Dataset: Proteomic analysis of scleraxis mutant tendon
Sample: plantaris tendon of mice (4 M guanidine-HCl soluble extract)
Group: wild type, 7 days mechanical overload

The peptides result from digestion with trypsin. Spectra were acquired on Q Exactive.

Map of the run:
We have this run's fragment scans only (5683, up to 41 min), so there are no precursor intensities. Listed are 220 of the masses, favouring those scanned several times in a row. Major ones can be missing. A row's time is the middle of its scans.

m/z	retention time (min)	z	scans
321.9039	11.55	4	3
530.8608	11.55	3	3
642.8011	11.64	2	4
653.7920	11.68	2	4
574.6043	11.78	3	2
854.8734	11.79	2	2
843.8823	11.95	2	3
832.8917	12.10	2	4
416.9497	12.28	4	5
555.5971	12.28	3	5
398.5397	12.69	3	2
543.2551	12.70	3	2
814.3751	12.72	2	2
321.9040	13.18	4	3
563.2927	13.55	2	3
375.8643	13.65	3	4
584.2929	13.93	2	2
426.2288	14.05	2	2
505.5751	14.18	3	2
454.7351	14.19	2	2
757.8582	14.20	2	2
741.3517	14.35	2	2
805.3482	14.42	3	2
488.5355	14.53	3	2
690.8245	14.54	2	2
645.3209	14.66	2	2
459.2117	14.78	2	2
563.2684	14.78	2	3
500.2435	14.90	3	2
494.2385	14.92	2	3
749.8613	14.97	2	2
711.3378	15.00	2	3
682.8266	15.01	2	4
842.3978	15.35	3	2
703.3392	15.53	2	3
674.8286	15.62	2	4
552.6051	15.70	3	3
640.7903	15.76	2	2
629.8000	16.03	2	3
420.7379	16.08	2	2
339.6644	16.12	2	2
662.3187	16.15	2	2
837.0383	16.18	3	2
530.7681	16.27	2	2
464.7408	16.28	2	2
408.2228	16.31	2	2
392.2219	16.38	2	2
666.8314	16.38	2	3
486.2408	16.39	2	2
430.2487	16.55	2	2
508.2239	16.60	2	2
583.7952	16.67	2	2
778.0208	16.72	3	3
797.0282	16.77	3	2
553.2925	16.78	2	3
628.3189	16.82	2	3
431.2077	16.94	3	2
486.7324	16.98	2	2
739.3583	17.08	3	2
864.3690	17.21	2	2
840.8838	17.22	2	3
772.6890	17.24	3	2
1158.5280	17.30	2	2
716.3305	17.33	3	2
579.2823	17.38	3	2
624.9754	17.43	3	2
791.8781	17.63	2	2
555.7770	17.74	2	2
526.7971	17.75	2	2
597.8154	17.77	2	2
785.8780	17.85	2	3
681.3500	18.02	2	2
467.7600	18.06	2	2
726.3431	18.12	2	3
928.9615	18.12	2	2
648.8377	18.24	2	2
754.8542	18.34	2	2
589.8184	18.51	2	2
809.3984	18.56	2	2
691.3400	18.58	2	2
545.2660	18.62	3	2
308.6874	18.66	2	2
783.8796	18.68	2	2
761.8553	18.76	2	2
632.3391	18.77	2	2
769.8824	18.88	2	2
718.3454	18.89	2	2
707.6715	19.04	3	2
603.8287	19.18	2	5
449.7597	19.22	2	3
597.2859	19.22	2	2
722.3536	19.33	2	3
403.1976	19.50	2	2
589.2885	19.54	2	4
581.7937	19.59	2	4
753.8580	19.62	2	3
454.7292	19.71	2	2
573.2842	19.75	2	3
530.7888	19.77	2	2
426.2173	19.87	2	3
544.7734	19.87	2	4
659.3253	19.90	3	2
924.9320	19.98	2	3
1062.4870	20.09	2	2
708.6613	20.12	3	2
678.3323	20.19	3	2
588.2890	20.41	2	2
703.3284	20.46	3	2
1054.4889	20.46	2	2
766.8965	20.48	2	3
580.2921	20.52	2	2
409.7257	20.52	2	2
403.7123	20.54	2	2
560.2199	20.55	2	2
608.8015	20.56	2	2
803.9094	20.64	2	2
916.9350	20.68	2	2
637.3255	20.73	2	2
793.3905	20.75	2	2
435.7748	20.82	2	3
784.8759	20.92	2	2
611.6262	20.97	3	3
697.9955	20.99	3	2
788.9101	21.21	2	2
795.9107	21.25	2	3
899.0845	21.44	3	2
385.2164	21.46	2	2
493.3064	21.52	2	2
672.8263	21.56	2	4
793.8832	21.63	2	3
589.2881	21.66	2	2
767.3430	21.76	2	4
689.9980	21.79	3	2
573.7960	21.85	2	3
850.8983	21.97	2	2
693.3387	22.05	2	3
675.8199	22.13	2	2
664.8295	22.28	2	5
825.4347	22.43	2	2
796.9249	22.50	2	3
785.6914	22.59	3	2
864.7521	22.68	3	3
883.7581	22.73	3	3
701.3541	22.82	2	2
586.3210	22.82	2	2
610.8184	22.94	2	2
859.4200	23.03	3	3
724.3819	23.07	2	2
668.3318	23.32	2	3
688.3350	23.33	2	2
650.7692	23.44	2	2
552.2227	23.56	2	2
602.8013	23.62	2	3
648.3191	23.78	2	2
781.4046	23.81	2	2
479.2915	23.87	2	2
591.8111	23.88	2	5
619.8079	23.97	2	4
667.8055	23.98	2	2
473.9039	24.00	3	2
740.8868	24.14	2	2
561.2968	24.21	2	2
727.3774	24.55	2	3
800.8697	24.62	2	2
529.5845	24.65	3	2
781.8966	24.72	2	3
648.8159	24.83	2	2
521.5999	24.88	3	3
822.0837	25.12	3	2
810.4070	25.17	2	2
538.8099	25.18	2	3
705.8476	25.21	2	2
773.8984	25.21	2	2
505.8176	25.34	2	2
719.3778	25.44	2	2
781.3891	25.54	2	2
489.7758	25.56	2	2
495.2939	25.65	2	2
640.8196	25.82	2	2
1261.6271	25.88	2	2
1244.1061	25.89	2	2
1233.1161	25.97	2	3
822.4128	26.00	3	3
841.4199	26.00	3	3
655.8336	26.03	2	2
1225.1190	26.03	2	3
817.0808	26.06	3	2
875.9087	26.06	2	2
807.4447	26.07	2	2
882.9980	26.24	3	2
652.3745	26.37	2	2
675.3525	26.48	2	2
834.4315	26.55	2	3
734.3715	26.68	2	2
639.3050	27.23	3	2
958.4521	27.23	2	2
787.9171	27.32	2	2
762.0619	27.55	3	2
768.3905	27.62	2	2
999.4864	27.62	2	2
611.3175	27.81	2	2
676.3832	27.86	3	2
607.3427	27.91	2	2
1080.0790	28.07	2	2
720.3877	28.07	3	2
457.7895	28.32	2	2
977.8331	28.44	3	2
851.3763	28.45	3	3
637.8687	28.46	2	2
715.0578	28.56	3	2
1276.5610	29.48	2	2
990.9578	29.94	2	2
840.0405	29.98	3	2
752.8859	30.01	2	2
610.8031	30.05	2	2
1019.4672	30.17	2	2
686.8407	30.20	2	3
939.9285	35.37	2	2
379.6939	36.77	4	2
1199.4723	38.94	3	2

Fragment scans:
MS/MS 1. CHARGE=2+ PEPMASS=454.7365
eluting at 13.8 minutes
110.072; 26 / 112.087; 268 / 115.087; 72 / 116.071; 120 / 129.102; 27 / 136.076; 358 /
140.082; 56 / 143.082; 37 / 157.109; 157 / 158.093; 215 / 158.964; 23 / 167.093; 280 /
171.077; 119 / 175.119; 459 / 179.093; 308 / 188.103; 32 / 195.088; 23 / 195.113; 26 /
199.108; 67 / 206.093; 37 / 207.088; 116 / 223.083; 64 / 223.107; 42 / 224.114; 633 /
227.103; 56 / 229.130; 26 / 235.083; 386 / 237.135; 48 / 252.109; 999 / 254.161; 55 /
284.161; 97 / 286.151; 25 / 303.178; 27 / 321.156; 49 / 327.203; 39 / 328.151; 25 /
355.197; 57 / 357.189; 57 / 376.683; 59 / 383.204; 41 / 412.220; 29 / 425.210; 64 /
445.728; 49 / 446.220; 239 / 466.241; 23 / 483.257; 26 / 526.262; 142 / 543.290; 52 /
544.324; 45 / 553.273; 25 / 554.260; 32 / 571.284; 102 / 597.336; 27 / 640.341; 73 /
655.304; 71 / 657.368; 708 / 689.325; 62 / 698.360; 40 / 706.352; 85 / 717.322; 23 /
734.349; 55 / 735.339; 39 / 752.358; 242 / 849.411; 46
Top hit: RPETSYR, probability 0.90
Identified fragments: y1 175.119, y3 425.210, y4 526.262, y5 655.304, y6 752.358, y6 2+ 376.683, b2 254.161, b3 383.204, b5 571.284, b6 734.349, y1-H2O 157.109, y1-NH3 158.093, y2-NH3 321.156, y6-NH3 735.339, b2-NH3 237.135, b4-H2O 466.241, b5-H2O 553.273, b5-NH3 554.260, b6-NH3 717.322, a5 543.290, a6 706.352, p-H2O 2+ 445.728, p-NH3 2+ 446.220, int. PET 328.151, imm(R-NH3) 112.087, imm(Y) 136.076

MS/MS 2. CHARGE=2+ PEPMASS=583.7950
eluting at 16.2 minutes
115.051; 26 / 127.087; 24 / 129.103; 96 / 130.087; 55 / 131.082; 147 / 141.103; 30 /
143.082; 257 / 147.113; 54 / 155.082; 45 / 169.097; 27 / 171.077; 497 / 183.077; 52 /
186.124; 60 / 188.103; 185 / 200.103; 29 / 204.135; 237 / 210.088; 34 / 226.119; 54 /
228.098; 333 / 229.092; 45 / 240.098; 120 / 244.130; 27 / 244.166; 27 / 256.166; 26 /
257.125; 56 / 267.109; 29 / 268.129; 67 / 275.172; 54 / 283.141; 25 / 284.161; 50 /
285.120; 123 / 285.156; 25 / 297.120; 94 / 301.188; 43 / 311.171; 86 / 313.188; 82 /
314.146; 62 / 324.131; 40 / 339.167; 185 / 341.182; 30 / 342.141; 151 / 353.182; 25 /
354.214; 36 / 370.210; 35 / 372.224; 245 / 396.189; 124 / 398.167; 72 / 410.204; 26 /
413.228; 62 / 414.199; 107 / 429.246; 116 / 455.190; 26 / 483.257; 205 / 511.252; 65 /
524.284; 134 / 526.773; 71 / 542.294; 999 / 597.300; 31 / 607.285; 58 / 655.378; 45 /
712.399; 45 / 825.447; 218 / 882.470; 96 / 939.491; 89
Top hit: GGP[+15.9949]GGP[+15.9949]GLP[+15.9949]GPAGK, probability 0.90
Identified fragments: y1 147.113, y2 204.135, y3 275.172, y4 372.224, y5 429.246, y6 542.294, y7 655.378, y8 712.399, y9 825.447, y9 2+ 413.228, y10 882.470, y11 939.491, y12 2+ 526.773, b2 115.051, b3 228.098, b4 285.120, b5 342.141, b6 455.190, y1-H2O 129.103, y1-NH3 130.087, y2-H2O 186.124, y4-H2O 354.214, b3-H2O 210.088, b4-H2O 267.109, b5-H2O 324.131, b8-H2O 607.285, a3 200.103, a4 257.125, a5 314.146, int. GP-CO 127.087, int. PA-CO 141.103, int. GP[+15.9949]-CO 143.082, int. GP 155.082, int. PA 169.097, int. GP[+15.9949] 171.077, int. GPA 226.119, int. P[+15.9949]GP 268.129, int. GPAG 283.141, int. P[+15.9949]GL 284.161, int. P[+15.9949]GPA 339.167, int. GP[+15.9949]GL 341.182, int. P[+15.9949]GPAG 396.189, int. P[+15.9949]GGP[+15.9949]G 398.167, int. P[+15.9949]GGP[+15.9949]GL 511.252

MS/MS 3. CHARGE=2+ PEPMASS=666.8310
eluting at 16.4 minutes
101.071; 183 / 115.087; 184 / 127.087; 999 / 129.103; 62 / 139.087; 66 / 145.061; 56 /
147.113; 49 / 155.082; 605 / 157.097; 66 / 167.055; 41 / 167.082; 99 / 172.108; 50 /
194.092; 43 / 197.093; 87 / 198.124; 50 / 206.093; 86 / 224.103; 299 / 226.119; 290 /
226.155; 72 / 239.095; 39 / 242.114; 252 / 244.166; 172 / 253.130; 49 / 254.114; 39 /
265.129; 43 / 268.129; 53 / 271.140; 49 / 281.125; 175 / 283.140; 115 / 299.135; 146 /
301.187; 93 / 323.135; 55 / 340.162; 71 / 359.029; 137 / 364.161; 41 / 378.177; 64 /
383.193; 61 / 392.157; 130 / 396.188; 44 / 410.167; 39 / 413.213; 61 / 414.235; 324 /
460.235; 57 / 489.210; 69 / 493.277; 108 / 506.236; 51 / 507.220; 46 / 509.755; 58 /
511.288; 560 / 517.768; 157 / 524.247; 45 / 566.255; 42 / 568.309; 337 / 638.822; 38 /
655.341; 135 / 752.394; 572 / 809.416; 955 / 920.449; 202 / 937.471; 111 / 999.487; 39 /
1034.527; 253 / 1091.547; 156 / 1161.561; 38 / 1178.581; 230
Top hit: GPSGPQGPSGPP[+15.9949]GPK, probability 0.90
Identified fragments: y1 147.113, y2 244.166, y3 301.187, y4 414.235, y5 511.288, y6 568.309, y7 655.341, y8 752.394, y9 809.416, y10 937.471, y11 1034.527, y11 2+ 517.768, y12 1091.547, y13 1178.581, b2 155.082, b3 242.114, b4 299.135, b5 396.188, b6 524.247, y1-H2O 129.103, y2-H2O 226.155, y10-NH3 920.449, y10-H2O 2+ 460.235, y13-NH3 1161.561, b3-H2O 224.103, b4-H2O 281.125, b5-H2O 378.177, b6-H2O 506.236, b6-NH3 507.220, a2 127.087, a4 271.140, int. SG 145.061, int. PQ-CO 198.124, int. PQ 226.119, int. GPP[+15.9949] 268.129, int. GPQ 283.140, int. GPQG 340.162, imm(Q) 101.071

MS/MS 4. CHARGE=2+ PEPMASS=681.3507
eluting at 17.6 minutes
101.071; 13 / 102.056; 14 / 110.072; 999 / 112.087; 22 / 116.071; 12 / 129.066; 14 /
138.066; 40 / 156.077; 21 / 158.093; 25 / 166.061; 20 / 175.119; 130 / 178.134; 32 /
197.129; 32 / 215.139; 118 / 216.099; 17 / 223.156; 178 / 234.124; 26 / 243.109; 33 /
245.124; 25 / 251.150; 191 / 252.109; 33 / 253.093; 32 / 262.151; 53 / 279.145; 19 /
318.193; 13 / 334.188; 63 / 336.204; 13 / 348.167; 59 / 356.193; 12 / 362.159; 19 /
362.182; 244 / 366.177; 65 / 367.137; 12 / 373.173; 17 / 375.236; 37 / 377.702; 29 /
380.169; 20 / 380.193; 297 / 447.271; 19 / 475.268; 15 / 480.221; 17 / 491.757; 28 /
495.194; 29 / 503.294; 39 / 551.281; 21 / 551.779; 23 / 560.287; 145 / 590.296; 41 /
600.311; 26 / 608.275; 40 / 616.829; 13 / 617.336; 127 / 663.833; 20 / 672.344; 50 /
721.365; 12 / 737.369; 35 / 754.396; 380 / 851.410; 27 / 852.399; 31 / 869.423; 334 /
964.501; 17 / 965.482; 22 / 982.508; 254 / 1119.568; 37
Top hit: ELHLDHNQISR, probability 0.99
Identified fragments: y1 175.119, y2 262.151, y3 375.236, y4 503.294, y5 617.336, y6 754.396, y6 2+ 377.702, y7 869.423, y8 982.508, y8 2+ 491.757, y9 1119.568, y9 2+ 560.287, y10 2+ 616.829, b3 380.193, y1-NH3 158.093, y2-NH3 245.124, y5-NH3 600.311, y6-NH3 737.369, y7-H2O 851.410, y7-NH3 852.399, y8-H2O 964.501, y8-NH3 965.482, y9-H2O 2+ 551.281, y9-NH3 2+ 551.779, b3-H2O 362.182, b4-H2O 475.268, b5-H2O 590.296, a1 102.056, a2 215.139, p-H2O 2+ 672.344, int. LH-CO 223.156, int. NQ 243.109, int. LH 251.150, int. HN 252.109, int. DH 253.093, int. NQI 356.193, int. HLD 366.177, int. DHN 367.137, int. HNQ 380.169, int. LDHN 480.221, int. DHNQ 495.194, imm(Q) 101.071, imm(H) 110.072, imm(R-NH3) 112.087

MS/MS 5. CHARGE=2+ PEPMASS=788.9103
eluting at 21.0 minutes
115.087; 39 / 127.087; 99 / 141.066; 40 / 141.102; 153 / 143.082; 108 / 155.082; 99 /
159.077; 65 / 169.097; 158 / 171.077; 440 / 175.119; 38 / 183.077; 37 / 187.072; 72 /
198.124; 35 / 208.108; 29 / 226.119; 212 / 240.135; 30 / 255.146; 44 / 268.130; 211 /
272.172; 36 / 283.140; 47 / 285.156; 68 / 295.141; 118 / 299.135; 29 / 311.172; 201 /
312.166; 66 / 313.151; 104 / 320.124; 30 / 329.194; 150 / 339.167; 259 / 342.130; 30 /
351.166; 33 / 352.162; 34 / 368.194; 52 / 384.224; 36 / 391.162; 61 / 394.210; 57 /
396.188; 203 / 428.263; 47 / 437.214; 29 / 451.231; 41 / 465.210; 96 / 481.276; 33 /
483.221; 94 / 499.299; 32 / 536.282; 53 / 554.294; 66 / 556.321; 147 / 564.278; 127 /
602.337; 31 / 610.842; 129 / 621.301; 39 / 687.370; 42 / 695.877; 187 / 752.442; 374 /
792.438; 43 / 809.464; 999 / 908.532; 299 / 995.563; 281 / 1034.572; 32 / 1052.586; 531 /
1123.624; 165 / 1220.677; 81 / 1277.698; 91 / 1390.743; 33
Top hit: GEP[+15.9949]GPAGSVGPVGAVGPR, probability 0.90
Identified fragments: y1 175.119, y2 272.172, y3 329.194, y4 428.263, y5 499.299, y6 556.321, y8 752.442, y9 809.464, y10 908.532, y11 995.563, y12 1052.586, y13 1123.624, y14 1220.677, y14 2+ 610.842, y15 1277.698, y16 1390.743, y16 2+ 695.877, b2 187.072, y2-NH3 255.146, y3-NH3 312.166, y9-NH3 792.438, y12-H2O 1034.572, a2 159.077, int. GP-CO 127.087, int. PA-CO 141.102, int. P[+15.9949]G-CO 143.082, int. GP 155.082, int. PA 169.097, int. P[+15.9949]G 171.077, int. GPA 226.119, int. P[+15.9949]GP 268.130, int. GPAG 283.140, int. GAVG 285.156, int. GPVG 311.172, int. PAGS 313.151, int. P[+15.9949]GPA 339.167, int. P[+15.9949]GPAG 396.188, int. PVGAVG 481.276, int. P[+15.9949]GPAGS 483.221

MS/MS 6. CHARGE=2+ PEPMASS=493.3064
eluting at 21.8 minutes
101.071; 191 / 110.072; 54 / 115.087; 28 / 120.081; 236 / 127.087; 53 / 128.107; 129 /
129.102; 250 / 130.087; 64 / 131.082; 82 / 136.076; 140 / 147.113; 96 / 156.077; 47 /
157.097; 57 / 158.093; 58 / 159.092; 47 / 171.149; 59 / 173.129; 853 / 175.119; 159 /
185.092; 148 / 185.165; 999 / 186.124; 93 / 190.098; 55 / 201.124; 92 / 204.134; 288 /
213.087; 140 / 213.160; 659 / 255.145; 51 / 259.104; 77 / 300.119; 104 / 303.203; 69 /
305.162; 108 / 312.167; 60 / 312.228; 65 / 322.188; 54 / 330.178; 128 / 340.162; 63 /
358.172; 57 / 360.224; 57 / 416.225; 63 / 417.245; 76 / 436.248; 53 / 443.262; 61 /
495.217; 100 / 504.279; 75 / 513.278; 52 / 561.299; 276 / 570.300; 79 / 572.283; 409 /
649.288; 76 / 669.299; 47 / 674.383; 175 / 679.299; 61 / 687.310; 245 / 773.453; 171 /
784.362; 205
Top hit: LVVLGSGGVGK, probability 0.50; or LVVIGSGGVGK, probability 0.50
Identified fragments (first sequence): y1 147.113, y2 204.134, y3 303.203, y4 360.224, y5 417.245, y6 504.279, y7 561.299, y8 674.383, y9 773.453, b2 213.160, b3 312.228, y1-H2O 129.102, y1-NH3 130.087, y2-H2O 186.124, a2 185.165, int. GSGG 259.104

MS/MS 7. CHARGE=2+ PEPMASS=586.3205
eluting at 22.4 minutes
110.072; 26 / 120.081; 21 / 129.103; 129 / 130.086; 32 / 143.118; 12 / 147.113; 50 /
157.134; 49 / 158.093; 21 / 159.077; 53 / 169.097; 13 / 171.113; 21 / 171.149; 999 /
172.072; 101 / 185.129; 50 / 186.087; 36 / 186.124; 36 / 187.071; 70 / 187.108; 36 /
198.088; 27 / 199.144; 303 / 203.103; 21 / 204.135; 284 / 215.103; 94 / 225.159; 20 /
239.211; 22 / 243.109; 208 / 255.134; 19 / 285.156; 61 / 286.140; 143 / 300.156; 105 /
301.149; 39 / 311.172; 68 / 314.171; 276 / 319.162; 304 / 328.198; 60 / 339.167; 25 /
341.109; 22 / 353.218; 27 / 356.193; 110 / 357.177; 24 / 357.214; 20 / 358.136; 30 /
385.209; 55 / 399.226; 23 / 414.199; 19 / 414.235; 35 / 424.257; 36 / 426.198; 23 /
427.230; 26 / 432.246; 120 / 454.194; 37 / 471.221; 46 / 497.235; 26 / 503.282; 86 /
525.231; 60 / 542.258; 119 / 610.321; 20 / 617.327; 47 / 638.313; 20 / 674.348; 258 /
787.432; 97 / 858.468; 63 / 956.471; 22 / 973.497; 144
Top hit: VVDALGNAIDGK, probability 0.99
Identified fragments: y1 147.113, y2 204.135, y3 319.162, y4 432.246, y5 503.282, y6 617.327, y7 674.348, y8 787.432, y9 858.468, y10 973.497, b2 199.144, b3 314.171, b4 385.209, y1-H2O 129.103, y1-NH3 130.086, y2-H2O 186.124, y2-NH3 187.108, y3-H2O 301.149, y4-H2O 414.235, y10-NH3 956.471, a2 171.149, a4 357.214, int. LG-CO 143.118, int. AL-CO 157.134, int. NA-CO 158.093, int. DA-CO 159.077, int. LG 171.113, int. GN 172.072, int. AL 185.129, int. NA 186.087, int. DA 187.071, int. VD 215.103, int. GNA 243.109, int. LGN 285.156, int. VDA 286.140, int. DAL 300.156, int. ALGN 356.193, int. DALG 357.177, int. VDAL 399.226, int. NAID 414.199

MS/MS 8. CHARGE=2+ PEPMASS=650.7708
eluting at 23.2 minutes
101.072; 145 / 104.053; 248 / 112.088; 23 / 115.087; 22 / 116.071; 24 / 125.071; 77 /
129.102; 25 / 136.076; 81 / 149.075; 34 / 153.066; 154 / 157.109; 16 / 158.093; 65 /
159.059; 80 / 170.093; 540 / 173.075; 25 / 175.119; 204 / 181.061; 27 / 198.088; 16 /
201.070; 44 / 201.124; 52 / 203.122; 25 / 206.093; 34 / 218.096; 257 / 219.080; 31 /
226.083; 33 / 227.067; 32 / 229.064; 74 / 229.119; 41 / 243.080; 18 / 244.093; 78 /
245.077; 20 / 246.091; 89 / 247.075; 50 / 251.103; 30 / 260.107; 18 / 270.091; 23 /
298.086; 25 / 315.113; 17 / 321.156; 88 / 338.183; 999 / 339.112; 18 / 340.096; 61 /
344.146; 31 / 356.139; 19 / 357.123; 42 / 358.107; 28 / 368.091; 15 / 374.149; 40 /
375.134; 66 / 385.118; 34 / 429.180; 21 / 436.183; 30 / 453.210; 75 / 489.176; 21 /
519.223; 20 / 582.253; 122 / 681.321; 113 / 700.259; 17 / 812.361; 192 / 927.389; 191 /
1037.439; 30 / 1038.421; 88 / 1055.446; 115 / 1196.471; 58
Top hit: NMQDMVEDYR, probability 0.99
Identified fragments: y1 175.119, y2 338.183, y3 453.210, y4 582.253, y5 681.321, y6 812.361, y7 927.389, y8 1055.446, b2 246.091, b3 374.149, b4 489.176, y1-H2O 157.109, y1-NH3 158.093, y2-NH3 321.156, y3-NH3 436.183, y8-H2O 1037.439, y8-NH3 1038.421, y8-H2O 2+ 519.223, b2-NH3 229.064, b3-H2O 356.139, b3-NH3 357.123, a2 218.096, int. VE-CO 201.124, int. DM-CO 219.080, int. ED-H2O 227.067, int. VE 229.119, int. QD 244.093, int. ED 245.077, int. DM 247.075, int. MQ 260.107, int. VED 344.146, int. MQD 375.134, imm(Q) 101.072, imm(M) 104.053, imm(R-NH3) 112.088, imm(Y) 136.076

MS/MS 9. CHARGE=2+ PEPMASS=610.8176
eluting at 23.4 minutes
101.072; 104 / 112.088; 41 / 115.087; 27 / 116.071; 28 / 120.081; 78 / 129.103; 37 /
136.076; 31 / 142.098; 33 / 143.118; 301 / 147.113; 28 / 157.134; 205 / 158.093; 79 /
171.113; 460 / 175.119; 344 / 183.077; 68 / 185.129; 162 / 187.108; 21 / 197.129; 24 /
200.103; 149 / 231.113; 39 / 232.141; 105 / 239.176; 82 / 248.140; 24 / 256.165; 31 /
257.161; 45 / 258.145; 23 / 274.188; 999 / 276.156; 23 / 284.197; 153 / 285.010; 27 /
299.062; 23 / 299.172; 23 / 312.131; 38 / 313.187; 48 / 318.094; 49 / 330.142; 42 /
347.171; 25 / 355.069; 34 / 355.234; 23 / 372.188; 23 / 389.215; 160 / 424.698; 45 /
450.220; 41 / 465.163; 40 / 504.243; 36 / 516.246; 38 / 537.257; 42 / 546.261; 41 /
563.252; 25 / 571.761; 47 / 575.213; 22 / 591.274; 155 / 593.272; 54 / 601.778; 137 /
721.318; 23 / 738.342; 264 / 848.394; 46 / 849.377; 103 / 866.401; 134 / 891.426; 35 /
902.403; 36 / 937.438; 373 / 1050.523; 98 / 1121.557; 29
Top hit: VAIAQFSDDVR, probability 0.99
Identified fragments: y1 175.119, y2 274.188, y3 389.215, y4 504.243, y5 591.274, y6 738.342, y7 866.401, y8 937.438, y9 1050.523, y10 1121.557, b2 171.113, b3 284.197, b4 355.234, y1-NH3 158.093, y2-NH3 257.161, y3-NH3 372.188, y6-NH3 721.318, y7-H2O 848.394, y7-NH3 849.377, y7-H2O 2+ 424.698, a2 143.118, int. AI-CO 157.134, int. AI 185.129, int. AQ 200.103, int. AIA 256.165, int. IAQ 313.187, int. SDD 318.094, int. AQF 347.171, int. FSDD 465.163, imm(Q) 101.072, imm(R-NH3) 112.088, imm(F) 120.081

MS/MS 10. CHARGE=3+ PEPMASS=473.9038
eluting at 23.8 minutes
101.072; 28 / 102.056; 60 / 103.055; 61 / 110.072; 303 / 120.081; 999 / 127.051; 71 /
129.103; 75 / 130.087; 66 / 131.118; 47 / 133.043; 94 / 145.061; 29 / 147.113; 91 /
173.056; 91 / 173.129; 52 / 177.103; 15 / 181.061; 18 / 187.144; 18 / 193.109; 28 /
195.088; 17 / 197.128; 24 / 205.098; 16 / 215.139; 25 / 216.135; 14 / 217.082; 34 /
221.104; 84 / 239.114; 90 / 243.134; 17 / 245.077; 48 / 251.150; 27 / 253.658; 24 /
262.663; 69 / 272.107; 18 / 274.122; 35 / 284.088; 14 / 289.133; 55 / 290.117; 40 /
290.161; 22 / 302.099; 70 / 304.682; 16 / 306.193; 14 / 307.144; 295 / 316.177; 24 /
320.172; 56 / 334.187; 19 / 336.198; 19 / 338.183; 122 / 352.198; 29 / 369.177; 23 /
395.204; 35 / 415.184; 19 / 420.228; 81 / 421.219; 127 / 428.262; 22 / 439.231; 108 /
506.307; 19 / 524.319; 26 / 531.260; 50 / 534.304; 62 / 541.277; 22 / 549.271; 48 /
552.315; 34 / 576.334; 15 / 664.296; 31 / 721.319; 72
Top hit: SLHTLFGDELC[+57.0215]K, probability 0.99
Identified fragments: y1 147.113, y2 307.144, y3 420.228, y4 549.271, y5 664.296, y6 721.319, b3 338.183, b4 439.231, b5 552.315, y1-H2O 129.103, y1-NH3 130.087, y2-H2O 289.133, y2-NH3 290.117, y4-H2O 531.260, b3-H2O 320.172, b4-H2O 421.219, b5-H2O 534.304, a2 173.129, a5 524.319, int. GD-CO 145.061, int. GD 173.056, int. FG-CO 177.103, int. TL-CO 187.144, int. TL-H2O 197.128, int. FG 205.098, int. TL 215.139, int. DE-CO 217.082, int. HT-H2O 221.104, int. HT 239.114, int. EL 243.134, int. DE 245.077, int. LH 251.150, int. LC[+57.0215] 274.122, int. GDE-H2O 284.088, int. GDE 302.099, int. LHT-H2O 334.187, int. LHT 352.198, int. GDEL 415.184, imm(E) 102.056, imm(H) 110.072, imm(F) 120.081, imm(C(cam)) 133.043

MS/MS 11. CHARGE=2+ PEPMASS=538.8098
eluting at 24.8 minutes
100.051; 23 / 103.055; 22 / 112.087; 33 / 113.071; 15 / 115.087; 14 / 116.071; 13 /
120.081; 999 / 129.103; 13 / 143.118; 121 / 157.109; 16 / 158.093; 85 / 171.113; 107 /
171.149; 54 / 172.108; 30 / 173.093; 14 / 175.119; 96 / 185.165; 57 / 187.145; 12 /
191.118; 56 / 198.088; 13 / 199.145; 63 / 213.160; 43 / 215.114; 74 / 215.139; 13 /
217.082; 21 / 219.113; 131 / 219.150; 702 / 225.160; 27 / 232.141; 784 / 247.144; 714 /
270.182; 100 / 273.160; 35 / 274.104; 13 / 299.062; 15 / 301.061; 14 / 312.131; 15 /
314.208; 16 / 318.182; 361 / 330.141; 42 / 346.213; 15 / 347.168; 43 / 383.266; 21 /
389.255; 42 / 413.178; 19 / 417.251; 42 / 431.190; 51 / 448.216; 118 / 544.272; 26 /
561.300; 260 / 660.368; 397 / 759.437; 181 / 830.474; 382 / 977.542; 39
Top hit: VFAVVITDGR, probability 0.99
Identified fragments: y1 175.119, y2 232.141, y3 347.168, y4 448.216, y5 561.300, y6 660.368, y7 759.437, y8 830.474, y9 977.542, b2 247.144, b3 318.182, b4 417.251, y1-H2O 157.109, y1-NH3 158.093, y2-NH3 215.114, y3-NH3 330.141, y4-NH3 431.190, y5-NH3 544.272, a2 219.150, a4 389.255, int. AV-CO 143.118, int. AV 171.113, int. VV-CO 171.149, int. VI-CO 185.165, int. IT-CO 187.145, int. FA-CO 191.118, int. VV 199.145, int. VI 213.160, int. IT 215.139, int. TD 217.082, int. FA 219.113, int. AVV 270.182, int. TDG 274.104, int. VIT 314.208, int. AVVI 383.266, imm(R-NH3) 112.087, imm(F) 120.081

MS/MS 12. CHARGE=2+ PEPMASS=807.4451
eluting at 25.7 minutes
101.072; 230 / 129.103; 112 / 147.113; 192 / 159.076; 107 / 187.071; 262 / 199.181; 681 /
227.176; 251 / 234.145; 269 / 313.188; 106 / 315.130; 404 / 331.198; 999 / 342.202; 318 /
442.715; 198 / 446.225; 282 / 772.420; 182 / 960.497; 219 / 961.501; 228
Top hit: LLDAQLSTGGIVDPSK, probability 0.99
Identified fragments: y1 147.113, y2 234.145, y3 331.198, y4 446.225, y8 772.420, y10 960.497, b2 227.176, b3 342.202, y1-H2O 129.103, y3-H2O 313.188, a2 199.181, int. TG 159.076, int. DA 187.071, int. DAQ 315.130, imm(Q) 101.072, y10 isotope 961.501

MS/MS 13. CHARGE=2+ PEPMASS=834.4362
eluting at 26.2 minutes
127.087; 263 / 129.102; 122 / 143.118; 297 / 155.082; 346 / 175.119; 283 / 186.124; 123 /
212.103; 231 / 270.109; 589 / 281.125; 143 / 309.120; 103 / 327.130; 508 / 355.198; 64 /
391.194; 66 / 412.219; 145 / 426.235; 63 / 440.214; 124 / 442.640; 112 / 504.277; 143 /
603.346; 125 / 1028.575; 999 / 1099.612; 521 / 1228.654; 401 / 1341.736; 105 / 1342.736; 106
Top hit: GPGDLEAPTNLVISER, probability 0.99
Identified fragments: y1 175.119, y3 391.194, y4 504.277, y5 603.346, y9 1028.575, y10 1099.612, y11 1228.654, y12 1341.736, b2 155.082, b3 212.103, b4 327.130, b5 440.214, b4-H2O 309.120, a2 127.087, a5 412.219, int. PGD 270.109, int. PTNL 426.235, y12 isotope 1342.736

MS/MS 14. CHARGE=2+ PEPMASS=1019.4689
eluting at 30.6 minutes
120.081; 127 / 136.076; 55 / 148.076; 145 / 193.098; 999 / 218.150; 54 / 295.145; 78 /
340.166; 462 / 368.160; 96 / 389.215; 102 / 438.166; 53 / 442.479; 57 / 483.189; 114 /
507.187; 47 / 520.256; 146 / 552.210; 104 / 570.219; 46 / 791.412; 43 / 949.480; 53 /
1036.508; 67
Top hit: [+57.0215]-YFDSFGDLSSASAIMGNAK, probability 0.75
Identified fragments: y2 218.150, y4 389.215, y5 520.256, y8 791.412, y10 949.480, y11 1036.508, b2 368.160, b3 483.189, b4 570.219, b4-H2O 552.210, a1 193.098, a2 340.166, imm(F) 120.081, imm(Y) 136.076

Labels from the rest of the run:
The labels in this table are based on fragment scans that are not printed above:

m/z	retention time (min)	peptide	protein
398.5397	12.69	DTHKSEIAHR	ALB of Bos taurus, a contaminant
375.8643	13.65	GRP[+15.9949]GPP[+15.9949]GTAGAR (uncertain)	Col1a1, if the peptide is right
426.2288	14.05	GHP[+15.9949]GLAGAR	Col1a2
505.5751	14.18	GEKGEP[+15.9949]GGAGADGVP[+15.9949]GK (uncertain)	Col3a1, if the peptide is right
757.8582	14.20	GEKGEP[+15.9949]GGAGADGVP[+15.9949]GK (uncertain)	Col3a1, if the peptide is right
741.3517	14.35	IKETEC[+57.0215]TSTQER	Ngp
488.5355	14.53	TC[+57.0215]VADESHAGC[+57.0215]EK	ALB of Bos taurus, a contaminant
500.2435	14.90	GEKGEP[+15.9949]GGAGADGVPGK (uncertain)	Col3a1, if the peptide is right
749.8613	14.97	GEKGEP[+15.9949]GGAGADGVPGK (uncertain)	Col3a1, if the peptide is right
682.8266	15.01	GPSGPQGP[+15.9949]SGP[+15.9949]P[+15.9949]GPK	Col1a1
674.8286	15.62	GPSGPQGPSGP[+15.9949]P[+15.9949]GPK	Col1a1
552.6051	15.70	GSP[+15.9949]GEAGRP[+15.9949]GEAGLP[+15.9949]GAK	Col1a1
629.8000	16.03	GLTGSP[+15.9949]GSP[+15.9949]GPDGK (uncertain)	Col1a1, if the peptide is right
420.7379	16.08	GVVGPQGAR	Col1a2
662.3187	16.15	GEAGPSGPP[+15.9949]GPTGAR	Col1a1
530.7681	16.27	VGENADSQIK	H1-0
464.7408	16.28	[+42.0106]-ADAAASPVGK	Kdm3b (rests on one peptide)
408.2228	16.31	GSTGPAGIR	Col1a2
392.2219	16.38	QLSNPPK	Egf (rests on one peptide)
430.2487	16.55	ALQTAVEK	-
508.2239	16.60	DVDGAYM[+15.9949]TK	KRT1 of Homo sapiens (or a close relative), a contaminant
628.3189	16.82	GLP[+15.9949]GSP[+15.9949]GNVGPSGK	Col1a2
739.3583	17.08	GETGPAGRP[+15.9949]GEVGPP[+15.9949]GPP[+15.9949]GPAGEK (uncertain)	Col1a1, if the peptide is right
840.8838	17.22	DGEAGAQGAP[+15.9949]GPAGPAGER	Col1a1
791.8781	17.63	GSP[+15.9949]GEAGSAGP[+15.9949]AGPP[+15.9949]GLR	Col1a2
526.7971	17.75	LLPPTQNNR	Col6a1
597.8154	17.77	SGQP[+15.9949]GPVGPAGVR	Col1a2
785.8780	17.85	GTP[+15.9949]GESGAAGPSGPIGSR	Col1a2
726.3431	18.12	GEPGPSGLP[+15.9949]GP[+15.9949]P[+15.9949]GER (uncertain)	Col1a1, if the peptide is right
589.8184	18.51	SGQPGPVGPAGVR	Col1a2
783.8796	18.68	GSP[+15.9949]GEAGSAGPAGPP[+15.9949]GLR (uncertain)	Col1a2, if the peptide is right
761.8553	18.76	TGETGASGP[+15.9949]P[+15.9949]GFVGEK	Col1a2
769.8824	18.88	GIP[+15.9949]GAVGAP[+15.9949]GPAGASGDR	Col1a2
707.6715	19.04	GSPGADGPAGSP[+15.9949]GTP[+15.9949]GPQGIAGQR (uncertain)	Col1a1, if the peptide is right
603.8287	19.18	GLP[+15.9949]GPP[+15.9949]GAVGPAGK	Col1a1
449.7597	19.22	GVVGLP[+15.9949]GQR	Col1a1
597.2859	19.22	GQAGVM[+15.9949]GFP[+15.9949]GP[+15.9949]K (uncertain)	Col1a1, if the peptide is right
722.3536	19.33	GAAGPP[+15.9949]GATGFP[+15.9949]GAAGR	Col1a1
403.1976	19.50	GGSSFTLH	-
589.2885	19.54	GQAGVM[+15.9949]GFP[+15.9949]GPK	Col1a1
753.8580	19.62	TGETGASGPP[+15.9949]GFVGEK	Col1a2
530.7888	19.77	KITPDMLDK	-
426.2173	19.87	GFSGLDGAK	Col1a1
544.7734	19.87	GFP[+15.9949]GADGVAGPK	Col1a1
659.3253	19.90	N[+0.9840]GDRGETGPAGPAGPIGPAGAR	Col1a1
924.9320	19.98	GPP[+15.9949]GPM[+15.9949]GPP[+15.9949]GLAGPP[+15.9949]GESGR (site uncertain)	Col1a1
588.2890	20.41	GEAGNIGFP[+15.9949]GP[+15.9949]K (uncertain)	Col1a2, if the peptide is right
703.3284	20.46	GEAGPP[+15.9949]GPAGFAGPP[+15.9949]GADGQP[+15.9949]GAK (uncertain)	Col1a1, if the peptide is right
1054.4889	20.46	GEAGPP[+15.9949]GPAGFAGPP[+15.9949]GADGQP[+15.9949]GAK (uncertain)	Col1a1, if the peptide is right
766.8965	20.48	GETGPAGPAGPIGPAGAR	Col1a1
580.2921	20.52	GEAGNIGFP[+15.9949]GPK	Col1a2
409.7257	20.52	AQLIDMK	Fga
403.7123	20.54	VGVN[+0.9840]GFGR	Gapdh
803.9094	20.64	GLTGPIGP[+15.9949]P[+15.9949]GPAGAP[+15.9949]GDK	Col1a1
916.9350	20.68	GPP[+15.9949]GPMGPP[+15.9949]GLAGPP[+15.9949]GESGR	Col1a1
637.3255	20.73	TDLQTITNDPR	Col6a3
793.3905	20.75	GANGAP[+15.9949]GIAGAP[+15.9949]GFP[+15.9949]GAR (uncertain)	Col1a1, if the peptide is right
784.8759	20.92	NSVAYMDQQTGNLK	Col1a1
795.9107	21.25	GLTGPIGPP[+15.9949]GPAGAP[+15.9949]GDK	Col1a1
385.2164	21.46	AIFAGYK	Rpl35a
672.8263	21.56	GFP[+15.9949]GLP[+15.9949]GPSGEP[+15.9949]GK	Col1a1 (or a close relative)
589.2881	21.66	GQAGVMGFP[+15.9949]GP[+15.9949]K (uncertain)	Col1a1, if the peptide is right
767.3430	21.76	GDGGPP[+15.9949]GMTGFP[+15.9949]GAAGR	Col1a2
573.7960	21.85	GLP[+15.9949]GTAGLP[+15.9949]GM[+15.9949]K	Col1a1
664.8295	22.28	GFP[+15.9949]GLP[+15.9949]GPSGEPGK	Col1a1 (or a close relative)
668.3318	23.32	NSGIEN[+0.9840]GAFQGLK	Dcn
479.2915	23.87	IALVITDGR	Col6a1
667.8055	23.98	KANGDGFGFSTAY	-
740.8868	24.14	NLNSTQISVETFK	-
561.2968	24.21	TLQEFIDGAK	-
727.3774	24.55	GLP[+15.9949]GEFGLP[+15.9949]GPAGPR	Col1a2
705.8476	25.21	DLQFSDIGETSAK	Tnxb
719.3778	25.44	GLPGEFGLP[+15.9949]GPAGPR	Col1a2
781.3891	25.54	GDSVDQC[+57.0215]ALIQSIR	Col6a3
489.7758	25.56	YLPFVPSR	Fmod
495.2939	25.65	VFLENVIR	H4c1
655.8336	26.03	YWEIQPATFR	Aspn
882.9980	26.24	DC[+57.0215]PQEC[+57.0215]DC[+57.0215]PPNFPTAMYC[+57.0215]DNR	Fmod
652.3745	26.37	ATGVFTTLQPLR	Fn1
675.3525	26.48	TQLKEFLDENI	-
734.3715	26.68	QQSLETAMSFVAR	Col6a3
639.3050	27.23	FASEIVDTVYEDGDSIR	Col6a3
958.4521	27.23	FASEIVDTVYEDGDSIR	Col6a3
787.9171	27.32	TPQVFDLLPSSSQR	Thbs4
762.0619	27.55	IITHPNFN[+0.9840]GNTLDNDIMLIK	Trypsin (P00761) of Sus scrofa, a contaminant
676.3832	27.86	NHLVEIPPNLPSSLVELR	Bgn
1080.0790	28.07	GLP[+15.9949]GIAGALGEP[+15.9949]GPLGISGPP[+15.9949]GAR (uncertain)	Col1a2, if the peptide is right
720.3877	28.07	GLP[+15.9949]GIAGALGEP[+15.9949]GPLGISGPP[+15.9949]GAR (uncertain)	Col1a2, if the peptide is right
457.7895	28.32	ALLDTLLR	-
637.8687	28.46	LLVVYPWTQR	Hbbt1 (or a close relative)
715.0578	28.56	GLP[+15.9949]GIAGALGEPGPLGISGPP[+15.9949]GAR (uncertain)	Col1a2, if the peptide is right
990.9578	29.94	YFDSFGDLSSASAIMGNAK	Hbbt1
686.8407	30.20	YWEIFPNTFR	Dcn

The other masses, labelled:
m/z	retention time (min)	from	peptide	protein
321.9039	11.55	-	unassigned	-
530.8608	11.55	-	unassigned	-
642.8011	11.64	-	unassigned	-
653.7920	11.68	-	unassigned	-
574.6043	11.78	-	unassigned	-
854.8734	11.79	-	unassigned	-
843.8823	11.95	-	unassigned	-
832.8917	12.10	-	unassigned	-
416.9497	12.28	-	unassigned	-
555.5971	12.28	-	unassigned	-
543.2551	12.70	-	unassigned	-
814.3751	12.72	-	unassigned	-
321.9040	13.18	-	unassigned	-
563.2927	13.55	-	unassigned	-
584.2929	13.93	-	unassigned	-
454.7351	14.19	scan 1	RPETSYR	Tnc
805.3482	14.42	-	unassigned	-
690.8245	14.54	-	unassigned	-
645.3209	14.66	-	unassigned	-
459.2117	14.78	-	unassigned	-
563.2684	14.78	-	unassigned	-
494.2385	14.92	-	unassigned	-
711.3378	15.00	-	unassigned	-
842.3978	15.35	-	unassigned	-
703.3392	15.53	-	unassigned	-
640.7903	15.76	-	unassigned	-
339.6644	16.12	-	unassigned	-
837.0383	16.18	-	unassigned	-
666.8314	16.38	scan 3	GPSGPQGPSGPP[+15.9949]GPK	Col1a1
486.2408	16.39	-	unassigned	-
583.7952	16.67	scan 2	GGP[+15.9949]GGP[+15.9949]GLP[+15.9949]GPAGK	Col3a1
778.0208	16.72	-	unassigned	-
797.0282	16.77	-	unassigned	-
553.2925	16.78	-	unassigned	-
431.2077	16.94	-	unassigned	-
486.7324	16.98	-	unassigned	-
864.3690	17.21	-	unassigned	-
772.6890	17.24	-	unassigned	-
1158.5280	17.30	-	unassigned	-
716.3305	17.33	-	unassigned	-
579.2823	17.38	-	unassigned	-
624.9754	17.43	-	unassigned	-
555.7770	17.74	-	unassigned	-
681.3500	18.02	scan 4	ELHLDHNQISR	Fmod
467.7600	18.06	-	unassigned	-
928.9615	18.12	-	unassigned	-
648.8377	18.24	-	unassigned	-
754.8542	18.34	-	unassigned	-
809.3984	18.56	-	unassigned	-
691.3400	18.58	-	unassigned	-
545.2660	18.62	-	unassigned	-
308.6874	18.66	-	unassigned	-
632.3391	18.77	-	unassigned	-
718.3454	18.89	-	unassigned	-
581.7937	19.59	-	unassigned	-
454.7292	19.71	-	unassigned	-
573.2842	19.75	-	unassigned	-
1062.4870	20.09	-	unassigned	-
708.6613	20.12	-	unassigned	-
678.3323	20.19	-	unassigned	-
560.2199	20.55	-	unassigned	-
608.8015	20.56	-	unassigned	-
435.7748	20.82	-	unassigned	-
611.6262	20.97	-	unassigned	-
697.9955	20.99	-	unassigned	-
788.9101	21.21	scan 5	GEP[+15.9949]GPAGSVGPVGAVGPR	Col1a2
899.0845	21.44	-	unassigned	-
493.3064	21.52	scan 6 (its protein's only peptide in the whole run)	LVVLGSGGVGK (I or L uncertain)	Rap1a (or a close relative) (rests on one peptide)
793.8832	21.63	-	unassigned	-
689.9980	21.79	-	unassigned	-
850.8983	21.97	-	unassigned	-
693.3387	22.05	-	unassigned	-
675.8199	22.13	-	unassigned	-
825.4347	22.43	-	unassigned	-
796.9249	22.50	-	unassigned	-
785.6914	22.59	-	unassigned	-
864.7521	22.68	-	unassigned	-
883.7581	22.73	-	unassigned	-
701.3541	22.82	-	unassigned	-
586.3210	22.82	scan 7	VVDALGNAIDGK	Atp5f1a
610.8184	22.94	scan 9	VAIAQFSDDVR	Col6a3
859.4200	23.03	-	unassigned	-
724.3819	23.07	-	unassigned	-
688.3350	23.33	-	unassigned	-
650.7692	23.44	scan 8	NMQDMVEDYR	KRT1 of Homo sapiens (or a close relative), a contaminant
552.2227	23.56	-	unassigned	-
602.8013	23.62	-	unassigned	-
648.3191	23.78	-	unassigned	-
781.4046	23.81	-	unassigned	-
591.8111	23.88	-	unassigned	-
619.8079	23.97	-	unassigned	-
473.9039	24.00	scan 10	SLHTLFGDELC[+57.0215]K	ALB of Bos taurus, a contaminant
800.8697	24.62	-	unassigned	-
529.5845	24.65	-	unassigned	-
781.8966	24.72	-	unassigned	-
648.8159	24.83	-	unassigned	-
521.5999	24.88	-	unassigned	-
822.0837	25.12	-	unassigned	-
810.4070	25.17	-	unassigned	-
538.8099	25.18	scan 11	VFAVVITDGR	Col6a2
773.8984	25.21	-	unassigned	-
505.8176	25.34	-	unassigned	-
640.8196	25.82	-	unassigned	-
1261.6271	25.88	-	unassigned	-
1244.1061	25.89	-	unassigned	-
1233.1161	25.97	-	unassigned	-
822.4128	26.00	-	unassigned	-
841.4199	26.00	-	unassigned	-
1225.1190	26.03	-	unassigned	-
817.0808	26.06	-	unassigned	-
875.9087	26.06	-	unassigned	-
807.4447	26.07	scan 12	LLDAQLSTGGIVDPSK	Plec
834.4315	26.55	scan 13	GPGDLEAPTNLVISER	Col12a1
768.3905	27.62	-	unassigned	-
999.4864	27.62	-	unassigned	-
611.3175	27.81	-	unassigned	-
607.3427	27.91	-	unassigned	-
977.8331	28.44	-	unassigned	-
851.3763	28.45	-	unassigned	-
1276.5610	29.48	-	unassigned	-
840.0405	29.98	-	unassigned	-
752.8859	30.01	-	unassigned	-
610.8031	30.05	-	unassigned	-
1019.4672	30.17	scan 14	[+57.0215]-YFDSFGDLSSASAIMGNAK (uncertain)	Hbbt1, if the peptide is right
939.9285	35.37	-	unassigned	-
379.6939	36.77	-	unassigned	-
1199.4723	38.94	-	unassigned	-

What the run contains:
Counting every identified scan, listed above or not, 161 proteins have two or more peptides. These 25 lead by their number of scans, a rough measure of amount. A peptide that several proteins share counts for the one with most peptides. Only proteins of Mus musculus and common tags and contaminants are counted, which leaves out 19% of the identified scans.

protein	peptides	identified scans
Collagen alpha-1(I) chain (Col1a1, P11087)	49	146
Collagen alpha-2(I) chain (Col1a2, Q01149)	55	142
Collagen alpha-1(XII) chain (Col12a1, Q60847)	64	76
Collagen alpha-3(VI) chain (Col6a3, E9PWQ3)	57	66
Albumin (ALB, P02769, Bos taurus), a common contaminant	42	64
Fibronectin (Fn1, P11276)	52	63
Vimentin (Vim, P20152)	40	54
Collagen alpha-1(III) chain (Col3a1, P08121)	34	51
Keratin, type II cytoskeletal 2 epidermal (KRT2, P35908, Homo sapiens), a common contaminant	34	44
Keratin, type I cytoskeletal 10 (KRT10, P13645, Homo sapiens), a common contaminant	27	44
Tenascin XB (Tnxb, A0A5F8MPH8)	40	41
Prelamin-A/C (Lmna, P48678)	32	36
Tenascin (Tnc, Q80YX1)	32	33
Thrombospondin-4 (Thbs4, Q9Z1T2)	19	31
Actin, cytoplasmic 2 (Actg1, P63260) (or a close relative)	16	28
Albumin (Alb, P07724)	24	27
Keratin, type II cytoskeletal 1 (KRT1, P04264, Homo sapiens), a common contaminant	19	26
Collagen alpha-2(VI) chain (Col6a2, Q02788)	19	25
Pyruvate kinase PKM (Pkm, P52480)	20	23
Biglycan (Bgn, P28653)	18	23
Fibrillin-1 (Fbn1, Q61554)	22	22
Trypsin (P00761, Sus scrofa), a common contaminant	13	20
Fibromodulin (Fmod, P50608)	12	20
Fibrinogen beta chain (Fgb, Q8K0E8)	17	19
Fibrinogen alpha chain (Fga, E9PV24)	13	19